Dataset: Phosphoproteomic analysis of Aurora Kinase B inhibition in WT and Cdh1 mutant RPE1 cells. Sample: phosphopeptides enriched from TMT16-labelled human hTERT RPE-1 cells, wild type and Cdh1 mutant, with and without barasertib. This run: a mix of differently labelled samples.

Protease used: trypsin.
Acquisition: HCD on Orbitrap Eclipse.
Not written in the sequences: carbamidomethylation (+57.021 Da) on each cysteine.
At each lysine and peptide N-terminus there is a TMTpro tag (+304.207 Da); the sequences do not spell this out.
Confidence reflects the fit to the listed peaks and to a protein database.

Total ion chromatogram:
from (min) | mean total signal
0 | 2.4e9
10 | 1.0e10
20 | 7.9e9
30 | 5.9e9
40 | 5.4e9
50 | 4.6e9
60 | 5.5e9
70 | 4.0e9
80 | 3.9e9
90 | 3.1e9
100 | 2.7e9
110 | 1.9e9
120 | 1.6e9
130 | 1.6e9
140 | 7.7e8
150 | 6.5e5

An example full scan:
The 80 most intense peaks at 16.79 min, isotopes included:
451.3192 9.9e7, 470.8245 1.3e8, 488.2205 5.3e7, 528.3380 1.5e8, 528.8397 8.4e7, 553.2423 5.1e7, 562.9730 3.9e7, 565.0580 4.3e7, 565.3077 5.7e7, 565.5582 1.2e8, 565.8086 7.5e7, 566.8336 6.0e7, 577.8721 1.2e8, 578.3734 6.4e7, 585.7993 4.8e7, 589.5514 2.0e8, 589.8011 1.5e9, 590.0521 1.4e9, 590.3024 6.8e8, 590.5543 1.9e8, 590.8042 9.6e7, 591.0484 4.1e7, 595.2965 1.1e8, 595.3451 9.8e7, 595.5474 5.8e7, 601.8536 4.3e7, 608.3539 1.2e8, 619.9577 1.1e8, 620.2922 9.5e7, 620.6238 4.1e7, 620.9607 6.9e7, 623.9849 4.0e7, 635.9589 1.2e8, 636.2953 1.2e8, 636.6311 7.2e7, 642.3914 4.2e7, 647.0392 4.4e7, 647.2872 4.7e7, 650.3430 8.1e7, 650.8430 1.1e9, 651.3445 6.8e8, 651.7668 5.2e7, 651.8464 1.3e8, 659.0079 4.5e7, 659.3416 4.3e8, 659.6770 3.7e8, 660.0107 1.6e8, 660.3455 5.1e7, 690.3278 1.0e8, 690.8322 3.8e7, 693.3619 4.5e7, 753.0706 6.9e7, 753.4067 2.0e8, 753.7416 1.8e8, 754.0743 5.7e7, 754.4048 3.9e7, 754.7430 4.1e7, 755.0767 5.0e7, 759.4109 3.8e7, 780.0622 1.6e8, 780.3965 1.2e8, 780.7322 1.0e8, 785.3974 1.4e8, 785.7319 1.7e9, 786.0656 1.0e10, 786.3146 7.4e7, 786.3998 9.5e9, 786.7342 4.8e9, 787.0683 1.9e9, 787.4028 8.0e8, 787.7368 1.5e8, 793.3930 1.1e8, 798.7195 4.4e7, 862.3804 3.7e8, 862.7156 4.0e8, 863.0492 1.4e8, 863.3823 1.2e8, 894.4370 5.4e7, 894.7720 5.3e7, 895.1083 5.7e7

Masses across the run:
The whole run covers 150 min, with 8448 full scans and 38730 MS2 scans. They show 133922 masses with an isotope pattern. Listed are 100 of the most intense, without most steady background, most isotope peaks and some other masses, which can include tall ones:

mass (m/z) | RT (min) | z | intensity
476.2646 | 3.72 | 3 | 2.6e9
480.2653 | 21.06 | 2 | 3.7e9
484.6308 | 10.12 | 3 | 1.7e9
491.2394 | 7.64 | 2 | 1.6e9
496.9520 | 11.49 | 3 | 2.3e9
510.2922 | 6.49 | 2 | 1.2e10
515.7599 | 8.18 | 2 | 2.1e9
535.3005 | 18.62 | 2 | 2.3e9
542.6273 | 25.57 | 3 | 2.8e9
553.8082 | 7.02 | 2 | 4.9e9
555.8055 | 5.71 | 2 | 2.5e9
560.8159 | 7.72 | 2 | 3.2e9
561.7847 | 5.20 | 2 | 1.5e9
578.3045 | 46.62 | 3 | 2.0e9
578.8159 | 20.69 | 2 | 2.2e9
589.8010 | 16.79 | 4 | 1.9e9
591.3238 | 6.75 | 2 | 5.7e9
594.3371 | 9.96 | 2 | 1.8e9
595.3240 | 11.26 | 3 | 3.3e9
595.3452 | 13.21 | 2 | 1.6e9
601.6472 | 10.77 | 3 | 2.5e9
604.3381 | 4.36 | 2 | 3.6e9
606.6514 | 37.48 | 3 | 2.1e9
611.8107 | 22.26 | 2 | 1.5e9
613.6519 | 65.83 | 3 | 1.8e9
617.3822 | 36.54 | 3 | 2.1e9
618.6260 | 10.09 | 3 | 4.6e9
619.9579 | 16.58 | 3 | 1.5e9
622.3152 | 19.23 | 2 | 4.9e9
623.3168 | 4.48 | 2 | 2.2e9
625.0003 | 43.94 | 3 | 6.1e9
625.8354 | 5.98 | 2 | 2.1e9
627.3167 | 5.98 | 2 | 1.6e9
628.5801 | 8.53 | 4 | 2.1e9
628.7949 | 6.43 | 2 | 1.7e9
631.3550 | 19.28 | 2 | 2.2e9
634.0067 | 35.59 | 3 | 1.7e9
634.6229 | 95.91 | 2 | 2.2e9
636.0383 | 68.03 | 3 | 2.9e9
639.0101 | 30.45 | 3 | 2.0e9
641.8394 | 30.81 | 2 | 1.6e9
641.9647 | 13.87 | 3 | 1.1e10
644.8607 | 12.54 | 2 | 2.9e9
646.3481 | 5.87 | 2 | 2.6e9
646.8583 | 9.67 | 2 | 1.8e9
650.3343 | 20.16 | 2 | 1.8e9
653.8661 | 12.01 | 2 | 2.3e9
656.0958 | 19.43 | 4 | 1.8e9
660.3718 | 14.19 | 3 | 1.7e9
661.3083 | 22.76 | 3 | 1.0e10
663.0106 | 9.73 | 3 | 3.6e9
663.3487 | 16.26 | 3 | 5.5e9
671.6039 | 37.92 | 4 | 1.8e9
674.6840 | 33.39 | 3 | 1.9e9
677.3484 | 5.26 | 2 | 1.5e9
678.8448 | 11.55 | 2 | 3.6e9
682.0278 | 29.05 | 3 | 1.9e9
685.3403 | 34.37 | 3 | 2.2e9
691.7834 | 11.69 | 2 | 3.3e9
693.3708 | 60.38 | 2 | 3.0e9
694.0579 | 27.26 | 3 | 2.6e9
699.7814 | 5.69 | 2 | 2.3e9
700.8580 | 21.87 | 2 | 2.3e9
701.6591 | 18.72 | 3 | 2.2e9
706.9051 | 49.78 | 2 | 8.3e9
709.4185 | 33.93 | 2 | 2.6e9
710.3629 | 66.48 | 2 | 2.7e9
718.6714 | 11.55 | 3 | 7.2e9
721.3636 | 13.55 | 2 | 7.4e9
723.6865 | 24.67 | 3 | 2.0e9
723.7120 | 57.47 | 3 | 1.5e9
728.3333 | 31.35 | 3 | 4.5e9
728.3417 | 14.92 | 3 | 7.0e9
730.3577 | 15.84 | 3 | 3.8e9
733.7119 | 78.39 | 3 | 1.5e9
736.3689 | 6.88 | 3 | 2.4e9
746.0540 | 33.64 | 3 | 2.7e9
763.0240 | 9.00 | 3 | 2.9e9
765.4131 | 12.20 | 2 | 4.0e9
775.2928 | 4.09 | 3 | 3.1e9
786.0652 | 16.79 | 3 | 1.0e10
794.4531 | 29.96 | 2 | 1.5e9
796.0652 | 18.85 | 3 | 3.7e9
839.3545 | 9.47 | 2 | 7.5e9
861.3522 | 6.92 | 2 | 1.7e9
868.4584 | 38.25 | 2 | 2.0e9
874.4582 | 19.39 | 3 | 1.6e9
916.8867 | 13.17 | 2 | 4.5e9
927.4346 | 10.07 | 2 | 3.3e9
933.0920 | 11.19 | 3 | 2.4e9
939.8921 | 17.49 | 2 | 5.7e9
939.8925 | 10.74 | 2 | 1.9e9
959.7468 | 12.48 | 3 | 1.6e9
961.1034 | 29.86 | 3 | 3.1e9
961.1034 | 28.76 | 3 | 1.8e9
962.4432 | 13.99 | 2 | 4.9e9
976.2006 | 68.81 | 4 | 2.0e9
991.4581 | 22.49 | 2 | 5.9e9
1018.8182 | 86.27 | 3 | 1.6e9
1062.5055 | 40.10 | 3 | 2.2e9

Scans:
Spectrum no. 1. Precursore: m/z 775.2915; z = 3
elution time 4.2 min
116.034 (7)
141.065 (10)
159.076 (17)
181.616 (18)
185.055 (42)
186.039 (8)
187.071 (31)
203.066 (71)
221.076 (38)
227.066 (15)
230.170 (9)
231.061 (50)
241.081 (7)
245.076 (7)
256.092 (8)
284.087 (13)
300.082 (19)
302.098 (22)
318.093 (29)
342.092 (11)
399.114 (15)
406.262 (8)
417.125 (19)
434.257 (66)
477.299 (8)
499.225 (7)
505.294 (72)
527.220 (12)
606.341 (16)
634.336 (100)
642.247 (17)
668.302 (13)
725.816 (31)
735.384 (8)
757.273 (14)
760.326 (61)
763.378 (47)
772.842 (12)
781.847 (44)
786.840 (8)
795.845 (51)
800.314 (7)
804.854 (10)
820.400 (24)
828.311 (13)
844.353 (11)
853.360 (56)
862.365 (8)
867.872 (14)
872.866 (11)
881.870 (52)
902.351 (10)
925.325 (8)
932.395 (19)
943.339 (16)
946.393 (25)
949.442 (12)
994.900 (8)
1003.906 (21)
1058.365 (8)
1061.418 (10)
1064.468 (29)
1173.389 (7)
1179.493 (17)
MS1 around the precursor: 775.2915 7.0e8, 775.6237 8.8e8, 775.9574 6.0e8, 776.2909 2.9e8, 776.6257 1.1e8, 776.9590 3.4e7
Peaks accounted for: 221.076 [y2+ +DS] | 434.257 [b1+ +E] | 505.294 [b2+ +A] | 634.336 [b3+ +E] | 763.378 [b4+ +E] | 820.400 [b5+ +G] | 949.442 [b6+ +E] | 1064.468 [b7+ +D] | 1179.493 [b8+ +D] | 668.302 [b9++ +R] | 725.816 [b10++ +D] | 203.066 [y2-H2O+] | 318.093 [y3-H2O+] | 760.326 [b11-H3PO4++] | 800.314 [b11-H2O++] | 795.845 [b12-H3PO4++] | 406.262 [a1+] | 477.299 [a2+] | 606.341 [a3+] | 735.384 [a4+] | 159.076 [EG-CO internal] | 187.071 [EG internal] | 227.066 [ED-H2O internal] | 231.061 [DD internal] | 245.076 [ED internal] | 284.087 [GED-H2O internal] | 302.098 [GED internal] | 417.125 [GEDD internal]
Suggested sequence: EAEEGEDDRDS[+79.9663]ANGEDDS, probability 99%

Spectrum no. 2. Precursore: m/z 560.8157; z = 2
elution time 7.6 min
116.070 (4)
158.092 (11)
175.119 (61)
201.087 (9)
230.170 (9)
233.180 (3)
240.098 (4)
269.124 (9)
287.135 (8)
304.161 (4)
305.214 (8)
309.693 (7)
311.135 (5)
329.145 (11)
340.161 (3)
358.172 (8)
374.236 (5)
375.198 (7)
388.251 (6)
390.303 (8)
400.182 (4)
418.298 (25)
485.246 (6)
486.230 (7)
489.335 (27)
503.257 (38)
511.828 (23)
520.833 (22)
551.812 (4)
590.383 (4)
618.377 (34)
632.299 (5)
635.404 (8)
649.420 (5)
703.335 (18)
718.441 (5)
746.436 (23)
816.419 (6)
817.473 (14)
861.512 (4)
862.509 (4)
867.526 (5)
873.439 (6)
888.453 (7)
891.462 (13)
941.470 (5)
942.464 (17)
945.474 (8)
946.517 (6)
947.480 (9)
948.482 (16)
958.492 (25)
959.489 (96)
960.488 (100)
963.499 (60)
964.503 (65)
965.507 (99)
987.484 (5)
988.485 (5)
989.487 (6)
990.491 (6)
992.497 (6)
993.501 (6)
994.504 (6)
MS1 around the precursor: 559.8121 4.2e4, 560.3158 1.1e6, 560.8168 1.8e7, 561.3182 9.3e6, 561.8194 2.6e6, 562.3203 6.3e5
Peaks accounted for: 175.119 [y1+ +R] | 304.161 [y2+ +E] | 375.198 [y3+ +A] | 503.257 [y4+ +Q] | 632.299 [y5+ +E] | 703.335 [y6+ +A] | 418.298 [b1+ +L] | 489.335 [b2+ +A] | 618.377 [b3+ +E] | 746.436 [b4+ +Q] | 817.473 [b5+ +A] | 946.517 [b6+ +E] | 158.092 [y1-NH3+] | 287.135 [y2-NH3+] | 358.172 [y3-NH3+] | 485.246 [y4-H2O+] | 486.230 [y4-NH3+] | 390.303 [a1+] | 590.383 [a3+] | 718.441 [a4+] | 551.812 [precursor-H2O++] | 311.135 [AEQ-H2O internal] | 329.145 [AEQ internal] | 400.182 [AEQA internal] | 305.214 [cleaved tag]
Suggested sequence: LAEQAER, probability 99%

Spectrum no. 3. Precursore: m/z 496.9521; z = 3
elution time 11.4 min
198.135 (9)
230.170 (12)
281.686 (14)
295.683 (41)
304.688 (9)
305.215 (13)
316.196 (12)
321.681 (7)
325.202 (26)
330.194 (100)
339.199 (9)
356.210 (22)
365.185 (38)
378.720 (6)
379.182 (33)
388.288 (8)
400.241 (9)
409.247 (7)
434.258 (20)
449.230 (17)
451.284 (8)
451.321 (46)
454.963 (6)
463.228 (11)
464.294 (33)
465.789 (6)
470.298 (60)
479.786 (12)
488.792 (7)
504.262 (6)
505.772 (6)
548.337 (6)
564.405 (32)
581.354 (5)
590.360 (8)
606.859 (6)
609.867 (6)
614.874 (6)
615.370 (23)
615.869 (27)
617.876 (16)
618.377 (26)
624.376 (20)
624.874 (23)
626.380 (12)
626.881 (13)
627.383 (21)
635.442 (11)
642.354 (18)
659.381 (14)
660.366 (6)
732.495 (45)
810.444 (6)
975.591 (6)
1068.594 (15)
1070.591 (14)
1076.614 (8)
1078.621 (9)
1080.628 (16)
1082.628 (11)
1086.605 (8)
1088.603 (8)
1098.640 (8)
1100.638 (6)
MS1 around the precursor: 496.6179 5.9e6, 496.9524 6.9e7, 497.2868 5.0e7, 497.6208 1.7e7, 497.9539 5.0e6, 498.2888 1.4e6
Peaks accounted for: 451.321 [y1+ +K] | 564.405 [y2+ +L] | 635.442 [y3+ +A] | 732.495 [y4+ +P] | 434.258 [b1+ +E] | 590.360 [b2+ +R] | 295.683 [b2++] | 379.182 [b3++ +S[+79.9663]] | 463.228 [b5++ +PA] | 659.381 [b3-H3PO4+] | 330.194 [b3-H3PO4++] | 378.720 [b4-H3PO4++] | 464.294 [precursor-H3PO4+++] | 305.215 [cleaved tag]
Suggested sequence: ERS[+79.9663]PALK, probability 99%

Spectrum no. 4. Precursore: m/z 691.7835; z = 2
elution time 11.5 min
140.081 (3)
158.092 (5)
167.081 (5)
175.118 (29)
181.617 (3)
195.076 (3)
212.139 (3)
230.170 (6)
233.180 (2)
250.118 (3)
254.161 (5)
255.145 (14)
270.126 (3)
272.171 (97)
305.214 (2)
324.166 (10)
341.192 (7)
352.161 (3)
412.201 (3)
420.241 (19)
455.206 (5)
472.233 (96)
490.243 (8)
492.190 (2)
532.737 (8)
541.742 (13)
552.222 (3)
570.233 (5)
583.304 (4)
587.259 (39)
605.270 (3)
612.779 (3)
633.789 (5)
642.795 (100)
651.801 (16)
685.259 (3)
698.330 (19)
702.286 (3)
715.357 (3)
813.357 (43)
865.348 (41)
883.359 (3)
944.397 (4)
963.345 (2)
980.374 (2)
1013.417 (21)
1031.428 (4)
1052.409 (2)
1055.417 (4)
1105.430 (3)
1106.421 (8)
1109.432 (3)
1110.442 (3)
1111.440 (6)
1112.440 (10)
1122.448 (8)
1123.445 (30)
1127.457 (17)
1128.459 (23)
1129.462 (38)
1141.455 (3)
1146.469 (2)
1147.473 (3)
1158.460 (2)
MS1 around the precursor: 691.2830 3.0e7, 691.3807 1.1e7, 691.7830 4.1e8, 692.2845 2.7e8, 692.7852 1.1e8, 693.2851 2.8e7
Peaks accounted for: 175.118 [y1+ +R] | 272.171 [y2+ +P] | 420.241 [b1+ +D] | 583.304 [b2+ +Y] | 698.330 [b3+ +D] | 813.357 [b4+ +D] | 944.397 [b5+ +M] | 158.092 [y1-NH3+] | 254.161 [y2-H2O+] | 255.145 [y2-NH3+] | 341.192 [y3-H3PO4+] | 472.233 [y4-H3PO4+] | 587.259 [y5-H3PO4+] | 702.286 [y6-H3PO4+] | 865.348 [y7-H3PO4+] | 1013.417 [b6-H3PO4+] | 642.795 [precursor-H3PO4++] | 305.214 [cleaved tag]
Suggested sequence: DYDDMS[+79.9663]PR, probability 99%

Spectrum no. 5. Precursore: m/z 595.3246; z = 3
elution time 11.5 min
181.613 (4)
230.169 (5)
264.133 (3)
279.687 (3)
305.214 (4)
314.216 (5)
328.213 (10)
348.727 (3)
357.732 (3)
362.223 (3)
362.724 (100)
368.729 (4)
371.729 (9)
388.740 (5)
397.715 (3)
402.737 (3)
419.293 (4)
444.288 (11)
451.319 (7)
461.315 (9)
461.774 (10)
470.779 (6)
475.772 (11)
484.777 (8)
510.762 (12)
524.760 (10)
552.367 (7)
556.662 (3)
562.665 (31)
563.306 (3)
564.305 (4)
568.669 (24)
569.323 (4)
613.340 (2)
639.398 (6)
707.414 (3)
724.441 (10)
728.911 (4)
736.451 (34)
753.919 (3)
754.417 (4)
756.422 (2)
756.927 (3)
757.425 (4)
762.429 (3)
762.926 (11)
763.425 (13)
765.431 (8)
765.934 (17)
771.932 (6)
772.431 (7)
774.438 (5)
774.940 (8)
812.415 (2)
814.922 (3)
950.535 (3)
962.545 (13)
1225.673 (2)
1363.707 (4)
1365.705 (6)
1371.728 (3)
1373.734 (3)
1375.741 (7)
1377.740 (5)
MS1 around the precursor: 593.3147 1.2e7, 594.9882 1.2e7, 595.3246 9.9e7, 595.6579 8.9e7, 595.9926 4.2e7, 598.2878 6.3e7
Peaks accounted for: 451.319 [y1+ +K] | 552.367 [y2+ +T] | 639.398 [y3+ +S] | 736.451 [y4+ +P] | 368.729 [y4++] | 962.545 [y6+ +PE] | 461.315 [b1+ +R] | 279.687 [b2++ +P] | 328.213 [b3++ +P] | 524.760 [b6++ +S[+79.9663]PE] | 1225.673 [y9-H3PO4+] | 613.340 [y9-H3PO4++] | 724.441 [b4-H3PO4+] | 362.724 [b4-H3PO4++] | 950.535 [b6-H3PO4+] | 475.772 [b6-H3PO4++] | 562.665 [precursor-H3PO4+++] | 305.214 [cleaved tag]
Suggested sequence: RPPS[+79.9663]PEPSTK, probability 99%

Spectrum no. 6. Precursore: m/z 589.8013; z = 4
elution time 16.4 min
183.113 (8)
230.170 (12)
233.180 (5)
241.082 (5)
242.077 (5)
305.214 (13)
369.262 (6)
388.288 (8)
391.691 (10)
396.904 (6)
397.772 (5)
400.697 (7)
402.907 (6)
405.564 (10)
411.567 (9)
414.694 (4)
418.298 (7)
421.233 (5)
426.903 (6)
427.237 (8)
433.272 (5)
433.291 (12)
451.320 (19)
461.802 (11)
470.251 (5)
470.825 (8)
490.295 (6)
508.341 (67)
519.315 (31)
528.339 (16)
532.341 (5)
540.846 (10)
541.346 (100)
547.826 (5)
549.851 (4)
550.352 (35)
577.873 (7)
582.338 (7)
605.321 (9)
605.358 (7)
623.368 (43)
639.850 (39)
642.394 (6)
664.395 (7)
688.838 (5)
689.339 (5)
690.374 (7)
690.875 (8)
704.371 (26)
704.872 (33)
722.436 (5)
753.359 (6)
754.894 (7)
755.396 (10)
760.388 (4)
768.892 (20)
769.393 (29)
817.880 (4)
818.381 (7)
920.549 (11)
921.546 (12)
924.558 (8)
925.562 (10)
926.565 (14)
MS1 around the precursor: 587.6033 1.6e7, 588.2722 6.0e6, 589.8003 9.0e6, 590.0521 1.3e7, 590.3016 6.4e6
Peaks accounted for: 451.320 [y1+ +K] | 508.341 [y2+ +G] | 623.368 [y3+ +D] | 722.436 [y4+ +V] | 369.262 [b1++ +K] | 397.772 [b2++ +G] | 433.291 [b3++ +A] | 461.802 [b4++ +G] | 519.315 [b5++ +D] | 547.826 [b6++ +G] | 688.838 [b8++ +S[+79.9663]D] | 753.359 [b9++ +E] | 817.880 [b10++ +E] | 605.358 [y3-H2O+] | 582.338 [b7-H3PO4++] | 639.850 [b8-H3PO4++] | 704.371 [b9-H3PO4++] | 768.892 [b10-H3PO4++] | 305.214 [cleaved tag] | 689.339 [b8++ M+1] | 704.872 [b9-H3PO4++ M+1] | 769.393 [b10-H3PO4++ M+1] | 818.381 [b10++ M+1]
Suggested sequence: KGAGDGS[+79.9663]DEEVDGK, probability 99%

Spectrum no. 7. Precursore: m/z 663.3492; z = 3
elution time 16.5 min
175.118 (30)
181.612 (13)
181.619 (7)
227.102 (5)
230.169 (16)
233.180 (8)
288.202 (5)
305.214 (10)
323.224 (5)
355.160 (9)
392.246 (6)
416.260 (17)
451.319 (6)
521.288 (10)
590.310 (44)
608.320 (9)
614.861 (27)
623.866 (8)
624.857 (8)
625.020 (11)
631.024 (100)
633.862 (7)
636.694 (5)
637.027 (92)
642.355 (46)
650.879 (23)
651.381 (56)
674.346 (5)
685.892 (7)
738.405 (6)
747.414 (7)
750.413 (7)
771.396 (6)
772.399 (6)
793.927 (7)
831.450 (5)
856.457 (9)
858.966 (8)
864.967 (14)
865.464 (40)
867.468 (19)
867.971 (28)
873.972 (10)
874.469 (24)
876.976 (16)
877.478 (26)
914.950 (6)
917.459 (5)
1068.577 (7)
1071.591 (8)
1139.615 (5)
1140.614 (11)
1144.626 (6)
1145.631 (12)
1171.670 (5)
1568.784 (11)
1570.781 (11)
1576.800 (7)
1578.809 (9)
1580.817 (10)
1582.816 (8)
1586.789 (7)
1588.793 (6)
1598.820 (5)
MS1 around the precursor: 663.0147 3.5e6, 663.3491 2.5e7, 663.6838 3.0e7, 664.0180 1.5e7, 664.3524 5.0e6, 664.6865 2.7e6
Peaks accounted for: 175.118 [y1+ +R] | 288.202 [y2+ +L] | 416.260 [y3+ +Q] | 642.355 [y5+ +PE] | 771.396 [y6+ +E] | 650.879 [y8++ +PK] | 392.246 [b1+ +S] | 521.288 [b2+ +E] | 590.310 [b3-H3PO4+] | 624.857 [b6-H3PO4++] | 355.160 [PEQ internal] | 305.214 [cleaved tag]
Suggested sequence: SES[+79.9663]PKEPEQLR, probability 99%

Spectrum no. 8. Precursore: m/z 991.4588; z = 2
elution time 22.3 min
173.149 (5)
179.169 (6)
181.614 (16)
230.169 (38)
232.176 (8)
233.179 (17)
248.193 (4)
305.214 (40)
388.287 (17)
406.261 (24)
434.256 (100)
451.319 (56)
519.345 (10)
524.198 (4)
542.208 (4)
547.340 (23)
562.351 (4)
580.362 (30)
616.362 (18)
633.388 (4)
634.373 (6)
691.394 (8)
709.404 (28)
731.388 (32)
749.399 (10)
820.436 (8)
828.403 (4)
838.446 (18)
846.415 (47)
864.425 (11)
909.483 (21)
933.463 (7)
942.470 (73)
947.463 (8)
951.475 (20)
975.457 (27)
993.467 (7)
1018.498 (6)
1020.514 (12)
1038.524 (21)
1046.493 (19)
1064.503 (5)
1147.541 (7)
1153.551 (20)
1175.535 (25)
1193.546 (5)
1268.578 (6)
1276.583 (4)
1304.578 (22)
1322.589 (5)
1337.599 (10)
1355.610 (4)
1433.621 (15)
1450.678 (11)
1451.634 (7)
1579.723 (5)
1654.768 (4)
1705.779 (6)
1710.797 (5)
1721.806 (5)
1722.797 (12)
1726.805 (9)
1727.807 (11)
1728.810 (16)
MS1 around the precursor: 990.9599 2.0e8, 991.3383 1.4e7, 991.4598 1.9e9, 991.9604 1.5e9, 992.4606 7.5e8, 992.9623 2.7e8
Peaks accounted for: 451.319 [y1+ +K] | 580.362 [y2+ +E] | 709.404 [y3+ +E] | 838.446 [y4+ +E] | 909.483 [y5+ +A] | 1038.524 [y6+ +E] | 1153.551 [y7+ +D] | 1268.578 [y8+ +D] | 434.256 [b1+ +E] | 547.340 [b2+ +I] | 562.351 [y2-H2O+] | 691.394 [y3-H2O+] | 820.436 [y4-H2O+] | 1020.514 [y6-H2O+] | 1337.599 [y9-H3PO4+] | 1450.678 [y10-H3PO4+] | 616.362 [b3-H3PO4+] | 731.388 [b4-H3PO4+] | 846.415 [b5-H3PO4+] | 975.457 [b6-H3PO4+] | 1046.493 [b7-H3PO4+] | 1175.535 [b8-H3PO4+] | 1304.578 [b9-H3PO4+] | 1433.621 [b10-H3PO4+] | 406.261 [a1+] | 519.345 [a2+] | 942.470 [precursor-H3PO4++] | 305.214 [cleaved tag]
Suggested sequence: EIS[+79.9663]DDEAEEEK, probability 99%

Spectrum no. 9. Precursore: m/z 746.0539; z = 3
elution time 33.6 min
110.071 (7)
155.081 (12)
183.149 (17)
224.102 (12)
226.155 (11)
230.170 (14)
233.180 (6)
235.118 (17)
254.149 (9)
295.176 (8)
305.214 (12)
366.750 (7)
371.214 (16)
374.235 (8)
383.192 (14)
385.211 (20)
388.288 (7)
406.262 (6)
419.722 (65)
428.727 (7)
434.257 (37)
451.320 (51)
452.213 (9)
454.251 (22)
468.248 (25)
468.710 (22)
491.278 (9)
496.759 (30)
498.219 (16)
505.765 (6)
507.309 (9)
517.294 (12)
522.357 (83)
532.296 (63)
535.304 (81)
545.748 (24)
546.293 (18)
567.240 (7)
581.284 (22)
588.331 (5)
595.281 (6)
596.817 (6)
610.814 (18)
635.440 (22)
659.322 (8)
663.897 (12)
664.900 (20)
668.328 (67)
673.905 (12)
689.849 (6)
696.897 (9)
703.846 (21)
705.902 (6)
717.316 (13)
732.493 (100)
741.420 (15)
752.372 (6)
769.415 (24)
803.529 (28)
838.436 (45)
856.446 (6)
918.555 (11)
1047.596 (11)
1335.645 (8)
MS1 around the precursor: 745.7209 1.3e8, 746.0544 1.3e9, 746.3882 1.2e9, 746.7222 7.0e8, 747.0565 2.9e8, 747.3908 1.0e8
Peaks accounted for: 451.320 [y1+ +K] | 522.357 [y2+ +A] | 635.440 [y3+ +I] | 732.493 [y4+ +P] | 366.750 [y4++] | 803.529 [y5+ +A] | 918.555 [y6+ +D] | 1047.596 [y7+ +E] | 434.257 [b1+ +E] | 535.304 [b2+ +T] | 769.415 [b4+ +PH] | 385.211 [b4++] | 468.710 [b5++ +S[+79.9663]] | 545.748 [b7++ +PG] | 595.281 [b8++ +V] | 717.316 [b10++ +ED] | 517.294 [b2-H2O+] | 838.436 [b5-H3PO4+] | 419.722 [b5-H3PO4++] | 468.248 [b6-H3PO4++] | 496.759 [b7-H3PO4++] | 546.293 [b8-H3PO4++] | 610.814 [b9-H3PO4++] | 1335.645 [b10-H3PO4+] | 668.328 [b10-H3PO4++] | 703.846 [b11-H3PO4++] | 752.372 [b12-H3PO4++] | 406.262 [a1+] | 507.309 [a2+] | 741.420 [a4+] | 155.081 [PG internal] | 235.118 [PH internal] | 254.149 [PGV internal] | 383.192 [PGVE internal] | 498.219 [PGVED internal] | 110.071 [H immonium] | 305.214 [cleaved tag]
Suggested sequence: ETPHS[+79.9663]PGVEDAPIAK, probability 99%

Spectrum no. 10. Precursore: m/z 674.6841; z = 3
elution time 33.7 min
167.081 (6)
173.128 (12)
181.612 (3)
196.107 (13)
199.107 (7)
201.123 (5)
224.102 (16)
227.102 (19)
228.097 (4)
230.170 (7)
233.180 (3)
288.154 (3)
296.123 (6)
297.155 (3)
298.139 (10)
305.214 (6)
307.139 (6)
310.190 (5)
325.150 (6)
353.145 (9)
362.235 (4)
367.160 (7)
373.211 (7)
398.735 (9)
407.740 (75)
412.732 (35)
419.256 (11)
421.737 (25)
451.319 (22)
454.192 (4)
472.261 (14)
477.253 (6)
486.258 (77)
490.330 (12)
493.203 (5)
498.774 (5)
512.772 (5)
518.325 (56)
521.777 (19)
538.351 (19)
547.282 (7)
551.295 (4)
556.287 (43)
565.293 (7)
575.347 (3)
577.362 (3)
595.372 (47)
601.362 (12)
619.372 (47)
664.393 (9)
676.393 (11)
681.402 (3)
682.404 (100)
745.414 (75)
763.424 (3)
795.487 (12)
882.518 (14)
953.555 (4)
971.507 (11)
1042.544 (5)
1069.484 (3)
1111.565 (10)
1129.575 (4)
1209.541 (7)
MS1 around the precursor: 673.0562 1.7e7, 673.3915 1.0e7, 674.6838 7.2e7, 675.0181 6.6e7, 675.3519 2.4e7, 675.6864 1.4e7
Peaks accounted for: 451.319 [y1+ +K] | 538.351 [y2+ +S] | 595.372 [y3+ +G] | 682.404 [y4+ +S] | 795.487 [y5+ +I] | 882.518 [y6+ +S] | 953.555 [y7+ +A] | 362.235 [b1+ +G] | 419.256 [b2+ +G] | 518.325 [b3+ +V] | 619.372 [b4+ +T] | 676.393 [b5+ +G] | 1069.484 [b8+ +S[+79.9663]PE] | 577.362 [y3-H2O+] | 664.393 [y4-H2O+] | 601.362 [b4-H2O+] | 745.414 [b6-H3PO4+] | 971.507 [b8-H3PO4+] | 1042.544 [b9-H3PO4+] | 1129.575 [b10-H3PO4+] | 1209.541 [b10-H2O+] | 490.330 [a3+] | 173.128 [VT-CO internal] | 199.107 [PE-CO internal] | 201.123 [VT internal] | 227.102 [PE internal] | 288.154 [SIS internal] | 298.139 [PEA internal] | 305.214 [cleaved tag]
Suggested sequence: GGVTGS[+79.9663]PEASISGSK, probability 99%

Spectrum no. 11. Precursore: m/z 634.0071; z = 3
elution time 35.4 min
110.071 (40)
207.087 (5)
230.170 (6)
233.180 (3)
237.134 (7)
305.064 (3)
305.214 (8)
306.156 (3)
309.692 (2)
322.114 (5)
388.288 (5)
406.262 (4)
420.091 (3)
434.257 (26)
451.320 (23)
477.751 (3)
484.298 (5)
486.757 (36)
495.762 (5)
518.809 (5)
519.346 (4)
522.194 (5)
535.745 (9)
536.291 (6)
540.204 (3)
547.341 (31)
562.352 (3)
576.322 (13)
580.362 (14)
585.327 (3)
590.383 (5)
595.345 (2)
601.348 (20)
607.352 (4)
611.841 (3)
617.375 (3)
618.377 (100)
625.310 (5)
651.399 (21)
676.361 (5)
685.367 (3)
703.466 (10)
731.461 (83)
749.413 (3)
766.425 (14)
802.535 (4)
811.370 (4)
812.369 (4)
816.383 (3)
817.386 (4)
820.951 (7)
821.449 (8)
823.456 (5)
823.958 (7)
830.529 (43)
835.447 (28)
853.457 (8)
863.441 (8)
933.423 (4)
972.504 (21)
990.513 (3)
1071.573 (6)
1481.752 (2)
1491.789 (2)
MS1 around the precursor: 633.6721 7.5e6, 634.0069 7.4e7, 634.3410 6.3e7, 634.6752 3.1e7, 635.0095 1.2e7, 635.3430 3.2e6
Peaks accounted for: 451.320 [y1+ +K] | 580.362 [y2+ +E] | 651.399 [y3+ +A] | 766.425 [y4+ +D] | 933.423 [y5+ +S[+79.9663]] | 535.745 [y6++ +H] | 434.257 [b1+ +E] | 547.341 [b2+ +I] | 618.377 [b3+ +A] | 731.461 [b4+ +I] | 830.529 [b5+ +V] | 484.298 [b6++ +H] | 625.310 [b8++ +S[+79.9663]D] | 562.352 [y2-H2O+] | 835.447 [y5-H3PO4+] | 972.504 [y6-H3PO4+] | 486.757 [y6-H3PO4++] | 1071.573 [y7-H3PO4+] | 536.291 [y7-H3PO4++] | 518.809 [b7-H3PO4++] | 576.322 [b8-H3PO4++] | 611.841 [b9-H3PO4++] | 676.361 [b10-H3PO4++] | 406.262 [a1+] | 519.346 [a2+] | 590.383 [a3+] | 703.466 [a4+] | 802.535 [a5+] | 601.348 [precursor-H3PO4+++] | 237.134 [VH internal] | 305.064 [HS[+79.9663] internal] | 420.091 [HS[+79.9663]D internal] | 110.071 [H immonium] | 305.214 [cleaved tag]
Suggested sequence: EIAIVHS[+79.9663]DAEK, probability 99%

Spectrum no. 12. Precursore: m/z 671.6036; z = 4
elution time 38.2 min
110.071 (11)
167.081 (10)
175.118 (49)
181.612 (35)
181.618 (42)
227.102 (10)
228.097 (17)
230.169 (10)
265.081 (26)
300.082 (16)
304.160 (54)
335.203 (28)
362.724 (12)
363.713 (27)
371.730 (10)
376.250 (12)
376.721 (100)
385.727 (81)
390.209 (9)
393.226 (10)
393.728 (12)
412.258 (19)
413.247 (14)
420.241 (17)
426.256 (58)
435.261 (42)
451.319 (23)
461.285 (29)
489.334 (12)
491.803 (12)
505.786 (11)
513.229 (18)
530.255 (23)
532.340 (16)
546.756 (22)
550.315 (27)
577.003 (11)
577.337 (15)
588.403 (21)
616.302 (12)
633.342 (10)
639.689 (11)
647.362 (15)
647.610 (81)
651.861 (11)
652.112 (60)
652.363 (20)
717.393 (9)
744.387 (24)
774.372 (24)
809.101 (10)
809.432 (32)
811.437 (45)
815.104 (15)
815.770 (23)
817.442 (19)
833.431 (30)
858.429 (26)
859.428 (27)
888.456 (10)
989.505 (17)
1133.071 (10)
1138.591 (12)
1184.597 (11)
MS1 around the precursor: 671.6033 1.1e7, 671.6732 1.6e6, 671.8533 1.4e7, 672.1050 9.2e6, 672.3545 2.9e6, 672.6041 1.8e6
Peaks accounted for: 175.118 [y1+ +R] | 304.160 [y2+ +E] | 530.255 [y4+ +PE] | 744.387 [y6+ +LT] | 858.429 [y7+ +N] | 420.241 [b1+ +D] | 513.229 [y4-NH3+] | 461.285 [b3-H3PO4++] | 859.428 [y7+ M+1]
Suggested sequence: DKS[+79.9663]PVREPIDNLTPEER, probability 90%

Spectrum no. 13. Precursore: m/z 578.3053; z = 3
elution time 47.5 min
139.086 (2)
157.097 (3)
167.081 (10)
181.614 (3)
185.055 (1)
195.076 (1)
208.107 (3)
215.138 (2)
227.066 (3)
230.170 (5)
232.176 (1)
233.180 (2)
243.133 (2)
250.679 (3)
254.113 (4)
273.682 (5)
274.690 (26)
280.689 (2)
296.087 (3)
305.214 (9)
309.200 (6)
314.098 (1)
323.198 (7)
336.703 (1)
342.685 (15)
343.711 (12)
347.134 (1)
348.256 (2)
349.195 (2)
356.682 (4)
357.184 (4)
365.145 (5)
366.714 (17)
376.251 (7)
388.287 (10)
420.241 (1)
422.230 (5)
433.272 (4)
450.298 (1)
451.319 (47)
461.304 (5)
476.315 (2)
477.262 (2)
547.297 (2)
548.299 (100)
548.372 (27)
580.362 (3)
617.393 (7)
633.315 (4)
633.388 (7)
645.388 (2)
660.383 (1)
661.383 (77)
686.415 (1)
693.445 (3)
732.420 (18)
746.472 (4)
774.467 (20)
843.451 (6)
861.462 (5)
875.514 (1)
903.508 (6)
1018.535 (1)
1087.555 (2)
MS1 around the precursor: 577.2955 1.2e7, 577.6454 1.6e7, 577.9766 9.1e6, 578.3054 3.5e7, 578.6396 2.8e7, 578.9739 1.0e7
Peaks accounted for: 451.319 [y1+ +K] | 548.372 [y2+ +P] | 274.690 [y2++] | 376.251 [b1+ +A] | 433.272 [b2+ +G] | 548.299 [b3+ +D] | 661.383 [b4+ +L] | 774.467 [b5+ +L] | 903.508 [b6+ +E] | 1018.535 [b7+ +D] | 617.393 [y3-H3PO4+] | 309.200 [y3-H3PO4++] | 732.420 [y4-H3PO4+] | 366.714 [y4-H3PO4++] | 861.462 [y5-H3PO4+] | 1087.555 [b8-H3PO4+] | 348.256 [a1+] | 633.388 [a4+] | 746.472 [a5+] | 875.514 [a6+] | 215.138 [LE-CO internal] | 243.133 [LE internal] | 305.214 [cleaved tag]
Suggested sequence: AGDLLEDS[+79.9663]PK, probability 99%

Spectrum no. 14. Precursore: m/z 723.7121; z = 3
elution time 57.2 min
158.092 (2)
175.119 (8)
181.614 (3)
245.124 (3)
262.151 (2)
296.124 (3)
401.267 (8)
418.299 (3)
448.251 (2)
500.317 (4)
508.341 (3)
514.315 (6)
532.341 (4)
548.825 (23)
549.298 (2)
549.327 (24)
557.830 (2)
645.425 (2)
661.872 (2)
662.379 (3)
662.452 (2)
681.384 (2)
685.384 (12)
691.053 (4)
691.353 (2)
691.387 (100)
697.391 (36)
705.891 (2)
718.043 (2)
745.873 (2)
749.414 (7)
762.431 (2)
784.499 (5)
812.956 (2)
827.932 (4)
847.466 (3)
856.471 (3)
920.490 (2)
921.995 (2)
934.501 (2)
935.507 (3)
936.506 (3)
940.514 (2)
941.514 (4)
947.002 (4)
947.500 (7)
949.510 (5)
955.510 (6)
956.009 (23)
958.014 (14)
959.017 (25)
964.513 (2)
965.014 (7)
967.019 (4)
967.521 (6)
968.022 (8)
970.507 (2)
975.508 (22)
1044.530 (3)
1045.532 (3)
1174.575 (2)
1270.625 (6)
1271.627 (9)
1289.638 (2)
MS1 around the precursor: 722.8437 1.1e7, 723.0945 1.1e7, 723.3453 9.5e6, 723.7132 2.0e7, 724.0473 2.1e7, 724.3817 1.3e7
Peaks accounted for: 175.119 [y1+ +R] | 262.151 [y2+ +S] | 448.251 [y4+ +SV] | 549.298 [y5+ +T] | 662.379 [y6+ +L] | 749.414 [y7+ +S] | 975.508 [y9+ +PE] | 418.299 [b1+ +L] | 532.341 [b3+ +GG] | 645.425 [b4+ +L] | 401.267 [b5++ +R] | 514.315 [b7++ +PE] | 158.092 [y1-NH3+] | 245.124 [y2-NH3+] | 1044.530 [y10-H3PO4+] | 1270.625 [y12-H3PO4+] | 784.499 [b5-NH3+] | 548.825 [b8-H3PO4++] | 661.872 [b10-H3PO4++] | 691.053 [precursor-H3PO4+++] | 718.043 [precursor-NH3+++] | 549.327 [b8-H3PO4++ M+1] | 1045.532 [y10-H3PO4+ M+1]
Suggested sequence: LGGLRPES[+79.9663]PESLTSVSR, probability 99%

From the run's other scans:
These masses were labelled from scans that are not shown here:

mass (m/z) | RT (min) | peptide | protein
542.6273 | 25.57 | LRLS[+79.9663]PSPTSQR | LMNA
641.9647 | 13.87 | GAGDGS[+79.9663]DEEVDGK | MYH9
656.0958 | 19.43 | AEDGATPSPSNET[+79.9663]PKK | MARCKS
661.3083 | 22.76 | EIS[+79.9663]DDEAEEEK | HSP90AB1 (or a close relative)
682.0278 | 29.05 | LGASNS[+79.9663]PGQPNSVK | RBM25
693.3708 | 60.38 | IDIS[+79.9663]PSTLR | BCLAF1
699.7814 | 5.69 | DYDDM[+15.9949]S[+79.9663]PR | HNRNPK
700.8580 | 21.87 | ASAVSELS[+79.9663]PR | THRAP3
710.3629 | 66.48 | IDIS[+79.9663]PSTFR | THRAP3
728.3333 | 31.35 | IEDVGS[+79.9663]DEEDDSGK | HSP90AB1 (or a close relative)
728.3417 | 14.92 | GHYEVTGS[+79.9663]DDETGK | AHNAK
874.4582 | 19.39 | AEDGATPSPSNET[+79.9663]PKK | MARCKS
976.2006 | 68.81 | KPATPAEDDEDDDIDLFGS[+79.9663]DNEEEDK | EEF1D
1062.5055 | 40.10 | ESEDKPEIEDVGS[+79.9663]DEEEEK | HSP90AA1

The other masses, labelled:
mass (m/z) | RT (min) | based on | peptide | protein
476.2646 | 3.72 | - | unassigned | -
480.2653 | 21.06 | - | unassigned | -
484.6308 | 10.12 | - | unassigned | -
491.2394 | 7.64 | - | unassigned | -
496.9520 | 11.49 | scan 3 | ERS[+79.9663]PALK | THRAP3
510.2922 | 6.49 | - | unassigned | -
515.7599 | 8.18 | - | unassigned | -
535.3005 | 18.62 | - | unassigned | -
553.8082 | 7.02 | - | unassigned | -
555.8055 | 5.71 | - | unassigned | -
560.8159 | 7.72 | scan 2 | LAEQAER | YWHAZ (or a close relative)
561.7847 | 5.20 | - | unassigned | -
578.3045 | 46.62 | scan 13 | AGDLLEDS[+79.9663]PK | HDGF
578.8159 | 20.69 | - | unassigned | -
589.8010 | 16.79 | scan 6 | KGAGDGS[+79.9663]DEEVDGK | MYH9
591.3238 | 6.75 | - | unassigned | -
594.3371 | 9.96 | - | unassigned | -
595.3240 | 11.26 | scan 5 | RPPS[+79.9663]PEPSTK | SPTBN1
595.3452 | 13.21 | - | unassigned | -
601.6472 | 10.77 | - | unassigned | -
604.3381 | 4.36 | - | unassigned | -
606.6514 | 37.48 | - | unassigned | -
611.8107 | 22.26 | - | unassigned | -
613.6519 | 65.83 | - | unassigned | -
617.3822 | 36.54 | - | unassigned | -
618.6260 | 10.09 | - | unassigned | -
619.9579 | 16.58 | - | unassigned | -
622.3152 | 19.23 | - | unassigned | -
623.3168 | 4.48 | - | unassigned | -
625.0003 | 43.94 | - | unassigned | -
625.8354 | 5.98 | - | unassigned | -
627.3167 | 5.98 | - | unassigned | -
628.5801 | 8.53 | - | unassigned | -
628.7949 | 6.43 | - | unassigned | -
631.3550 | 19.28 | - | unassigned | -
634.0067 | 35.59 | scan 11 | EIAIVHS[+79.9663]DAEK | PNN
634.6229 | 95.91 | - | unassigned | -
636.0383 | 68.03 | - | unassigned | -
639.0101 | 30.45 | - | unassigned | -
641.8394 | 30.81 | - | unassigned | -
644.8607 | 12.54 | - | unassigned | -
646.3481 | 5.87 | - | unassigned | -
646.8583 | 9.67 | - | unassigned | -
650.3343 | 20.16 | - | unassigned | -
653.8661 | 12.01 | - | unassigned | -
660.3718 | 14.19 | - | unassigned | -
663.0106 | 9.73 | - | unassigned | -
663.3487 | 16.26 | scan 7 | SES[+79.9663]PKEPEQLR | HNRNPA1 (or a close relative)
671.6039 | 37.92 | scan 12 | DKS[+79.9663]PVREPIDNLTPEER | RBM39
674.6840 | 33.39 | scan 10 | GGVTGS[+79.9663]PEASISGSK | AHNAK
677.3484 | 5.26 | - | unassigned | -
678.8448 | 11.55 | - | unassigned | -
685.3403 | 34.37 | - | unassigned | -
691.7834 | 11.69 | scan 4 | DYDDMS[+79.9663]PR | HNRNPK
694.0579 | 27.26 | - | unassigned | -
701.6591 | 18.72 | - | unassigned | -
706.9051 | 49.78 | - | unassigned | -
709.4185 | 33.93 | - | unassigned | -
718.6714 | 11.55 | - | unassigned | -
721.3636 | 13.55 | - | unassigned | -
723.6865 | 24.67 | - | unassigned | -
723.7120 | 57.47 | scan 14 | LGGLRPES[+79.9663]PESLTSVSR | CCDC86
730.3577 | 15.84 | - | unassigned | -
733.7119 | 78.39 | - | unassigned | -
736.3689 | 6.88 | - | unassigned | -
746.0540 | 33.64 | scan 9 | ETPHS[+79.9663]PGVEDAPIAK | LIMA1
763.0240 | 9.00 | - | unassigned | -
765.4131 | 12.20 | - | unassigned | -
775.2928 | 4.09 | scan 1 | EAEEGEDDRDS[+79.9663]ANGEDDS | HNRNPC
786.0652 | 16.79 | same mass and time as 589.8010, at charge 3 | KGAGDGS[+79.9663]DEEVDGK | MYH9
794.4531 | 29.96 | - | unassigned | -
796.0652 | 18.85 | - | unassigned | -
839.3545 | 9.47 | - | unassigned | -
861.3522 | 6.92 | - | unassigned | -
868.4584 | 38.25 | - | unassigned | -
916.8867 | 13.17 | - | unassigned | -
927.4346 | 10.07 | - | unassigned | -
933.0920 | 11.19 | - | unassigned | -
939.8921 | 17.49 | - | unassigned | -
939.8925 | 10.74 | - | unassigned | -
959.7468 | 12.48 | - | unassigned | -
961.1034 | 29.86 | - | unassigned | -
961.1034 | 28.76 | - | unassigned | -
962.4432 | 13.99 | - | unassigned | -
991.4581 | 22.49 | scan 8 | EIS[+79.9663]DDEAEEEK | HSP90AB1 (or a close relative)
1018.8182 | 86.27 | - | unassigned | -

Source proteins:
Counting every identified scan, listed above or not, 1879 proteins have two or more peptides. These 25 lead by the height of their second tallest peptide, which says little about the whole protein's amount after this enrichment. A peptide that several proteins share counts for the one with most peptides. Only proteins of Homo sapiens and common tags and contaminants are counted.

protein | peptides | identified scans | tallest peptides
Heat shock protein HSP 90-beta (HSP90AB1, P08238) | 14 | 126 | 1.0e10 4.5e9 1.2e9
Thyroid hormone receptor-associated protein 3 (THRAP3, Q9Y2W1) | 20 | 38 | 2.7e9 2.3e9 2.3e9
Heat shock protein HSP 90-alpha (HSP90AA1, P07900) | 25 | 91 | 1.1e10 2.2e9 2.3e8
Spectrin beta chain, non-erythrocytic 1 (SPTBN1, Q01082) | 16 | 41 | 3.3e9 2.0e9 7.3e8
Neuroblast differentiation-associated protein AHNAK (AHNAK, Q09666) | 67 | 134 | 7.0e9 1.9e9 1.1e9
Myosin-9 (MYH9, P35579) | 43 | 107 | 1.1e10 1.9e9 1.7e8
Bcl-2-associated transcription factor 1 (BCLAF1, Q9NYF8) | 20 | 50 | 3.0e9 1.5e9 5.9e8
Nuclear ubiquitous casein and cyclin-dependent kinase substrate 1 (NUCKS1, Q9H1E3) | 12 | 41 | 1.8e9 1.4e9 3.5e8
14-3-3 protein zeta/delta (YWHAZ, P63104) | 9 | 26 | 3.2e9 1.4e9 6.6e7
LIM domain and actin-binding protein 1 (LIMA1, Q9UHB6) | 16 | 48 | 2.7e9 1.3e9 2.0e8
Elongation factor 1-delta (EEF1D, P29692) | 8 | 29 | 2.0e9 1.1e9 2.0e7
Prelamin-A/C (LMNA, P02545) | 26 | 53 | 2.8e9 9.1e8 2.7e8
Caveolin-1 (CAV1, Q03135) | 3 | 13 | 9.6e8 7.7e8 9.1e6
Serine/arginine repetitive matrix protein 2 (SRRM2, Q9UQ35) | 95 | 208 | 9.7e8 7.6e8 7.2e8
Eukaryotic translation initiation factor 5B (EIF5B, O60841) | 12 | 20 | 7.9e8 7.2e8 2.3e7
Microtubule-associated protein 1B (MAP1B, P46821) | 51 | 232 | 9.1e8 7.1e8 3.0e8
Transformer-2 protein homolog alpha (TRA2A, Q13595) | 9 | 19 | 9.7e8 6.3e8 1.5e8
Elongation factor 1-beta (EEF1B2, P24534) | 8 | 30 | 8.3e8 5.8e8 1.4e8
Heterogeneous nuclear ribonucleoprotein K (HNRNPK, P61978) | 8 | 18 | 3.3e9 5.5e8 7.2e7
Choline-phosphate cytidylyltransferase A (PCYT1A, P49585) | 4 | 29 | 7.6e8 5.4e8 1.5e8
Microtubule-associated protein 4 (MAP4, P27816) | 17 | 33 | 1.0e9 5.3e8 4.1e8
Hepatoma-derived growth factor (HDGF, P51858) | 8 | 26 | 2.0e9 5.3e8 2.6e8
Nexilin (NEXN, Q0ZGT2) | 7 | 17 | 5.4e8 5.3e8 1.8e7
Heterogeneous nuclear ribonucleoproteins C1/C2 (HNRNPC, P07910) | 12 | 53 | 3.1e9 5.1e8 4.6e8
Serine/arginine repetitive matrix protein 1 (SRRM1, Q8IYB3) | 44 | 85 | 5.0e8 4.9e8 4.0e8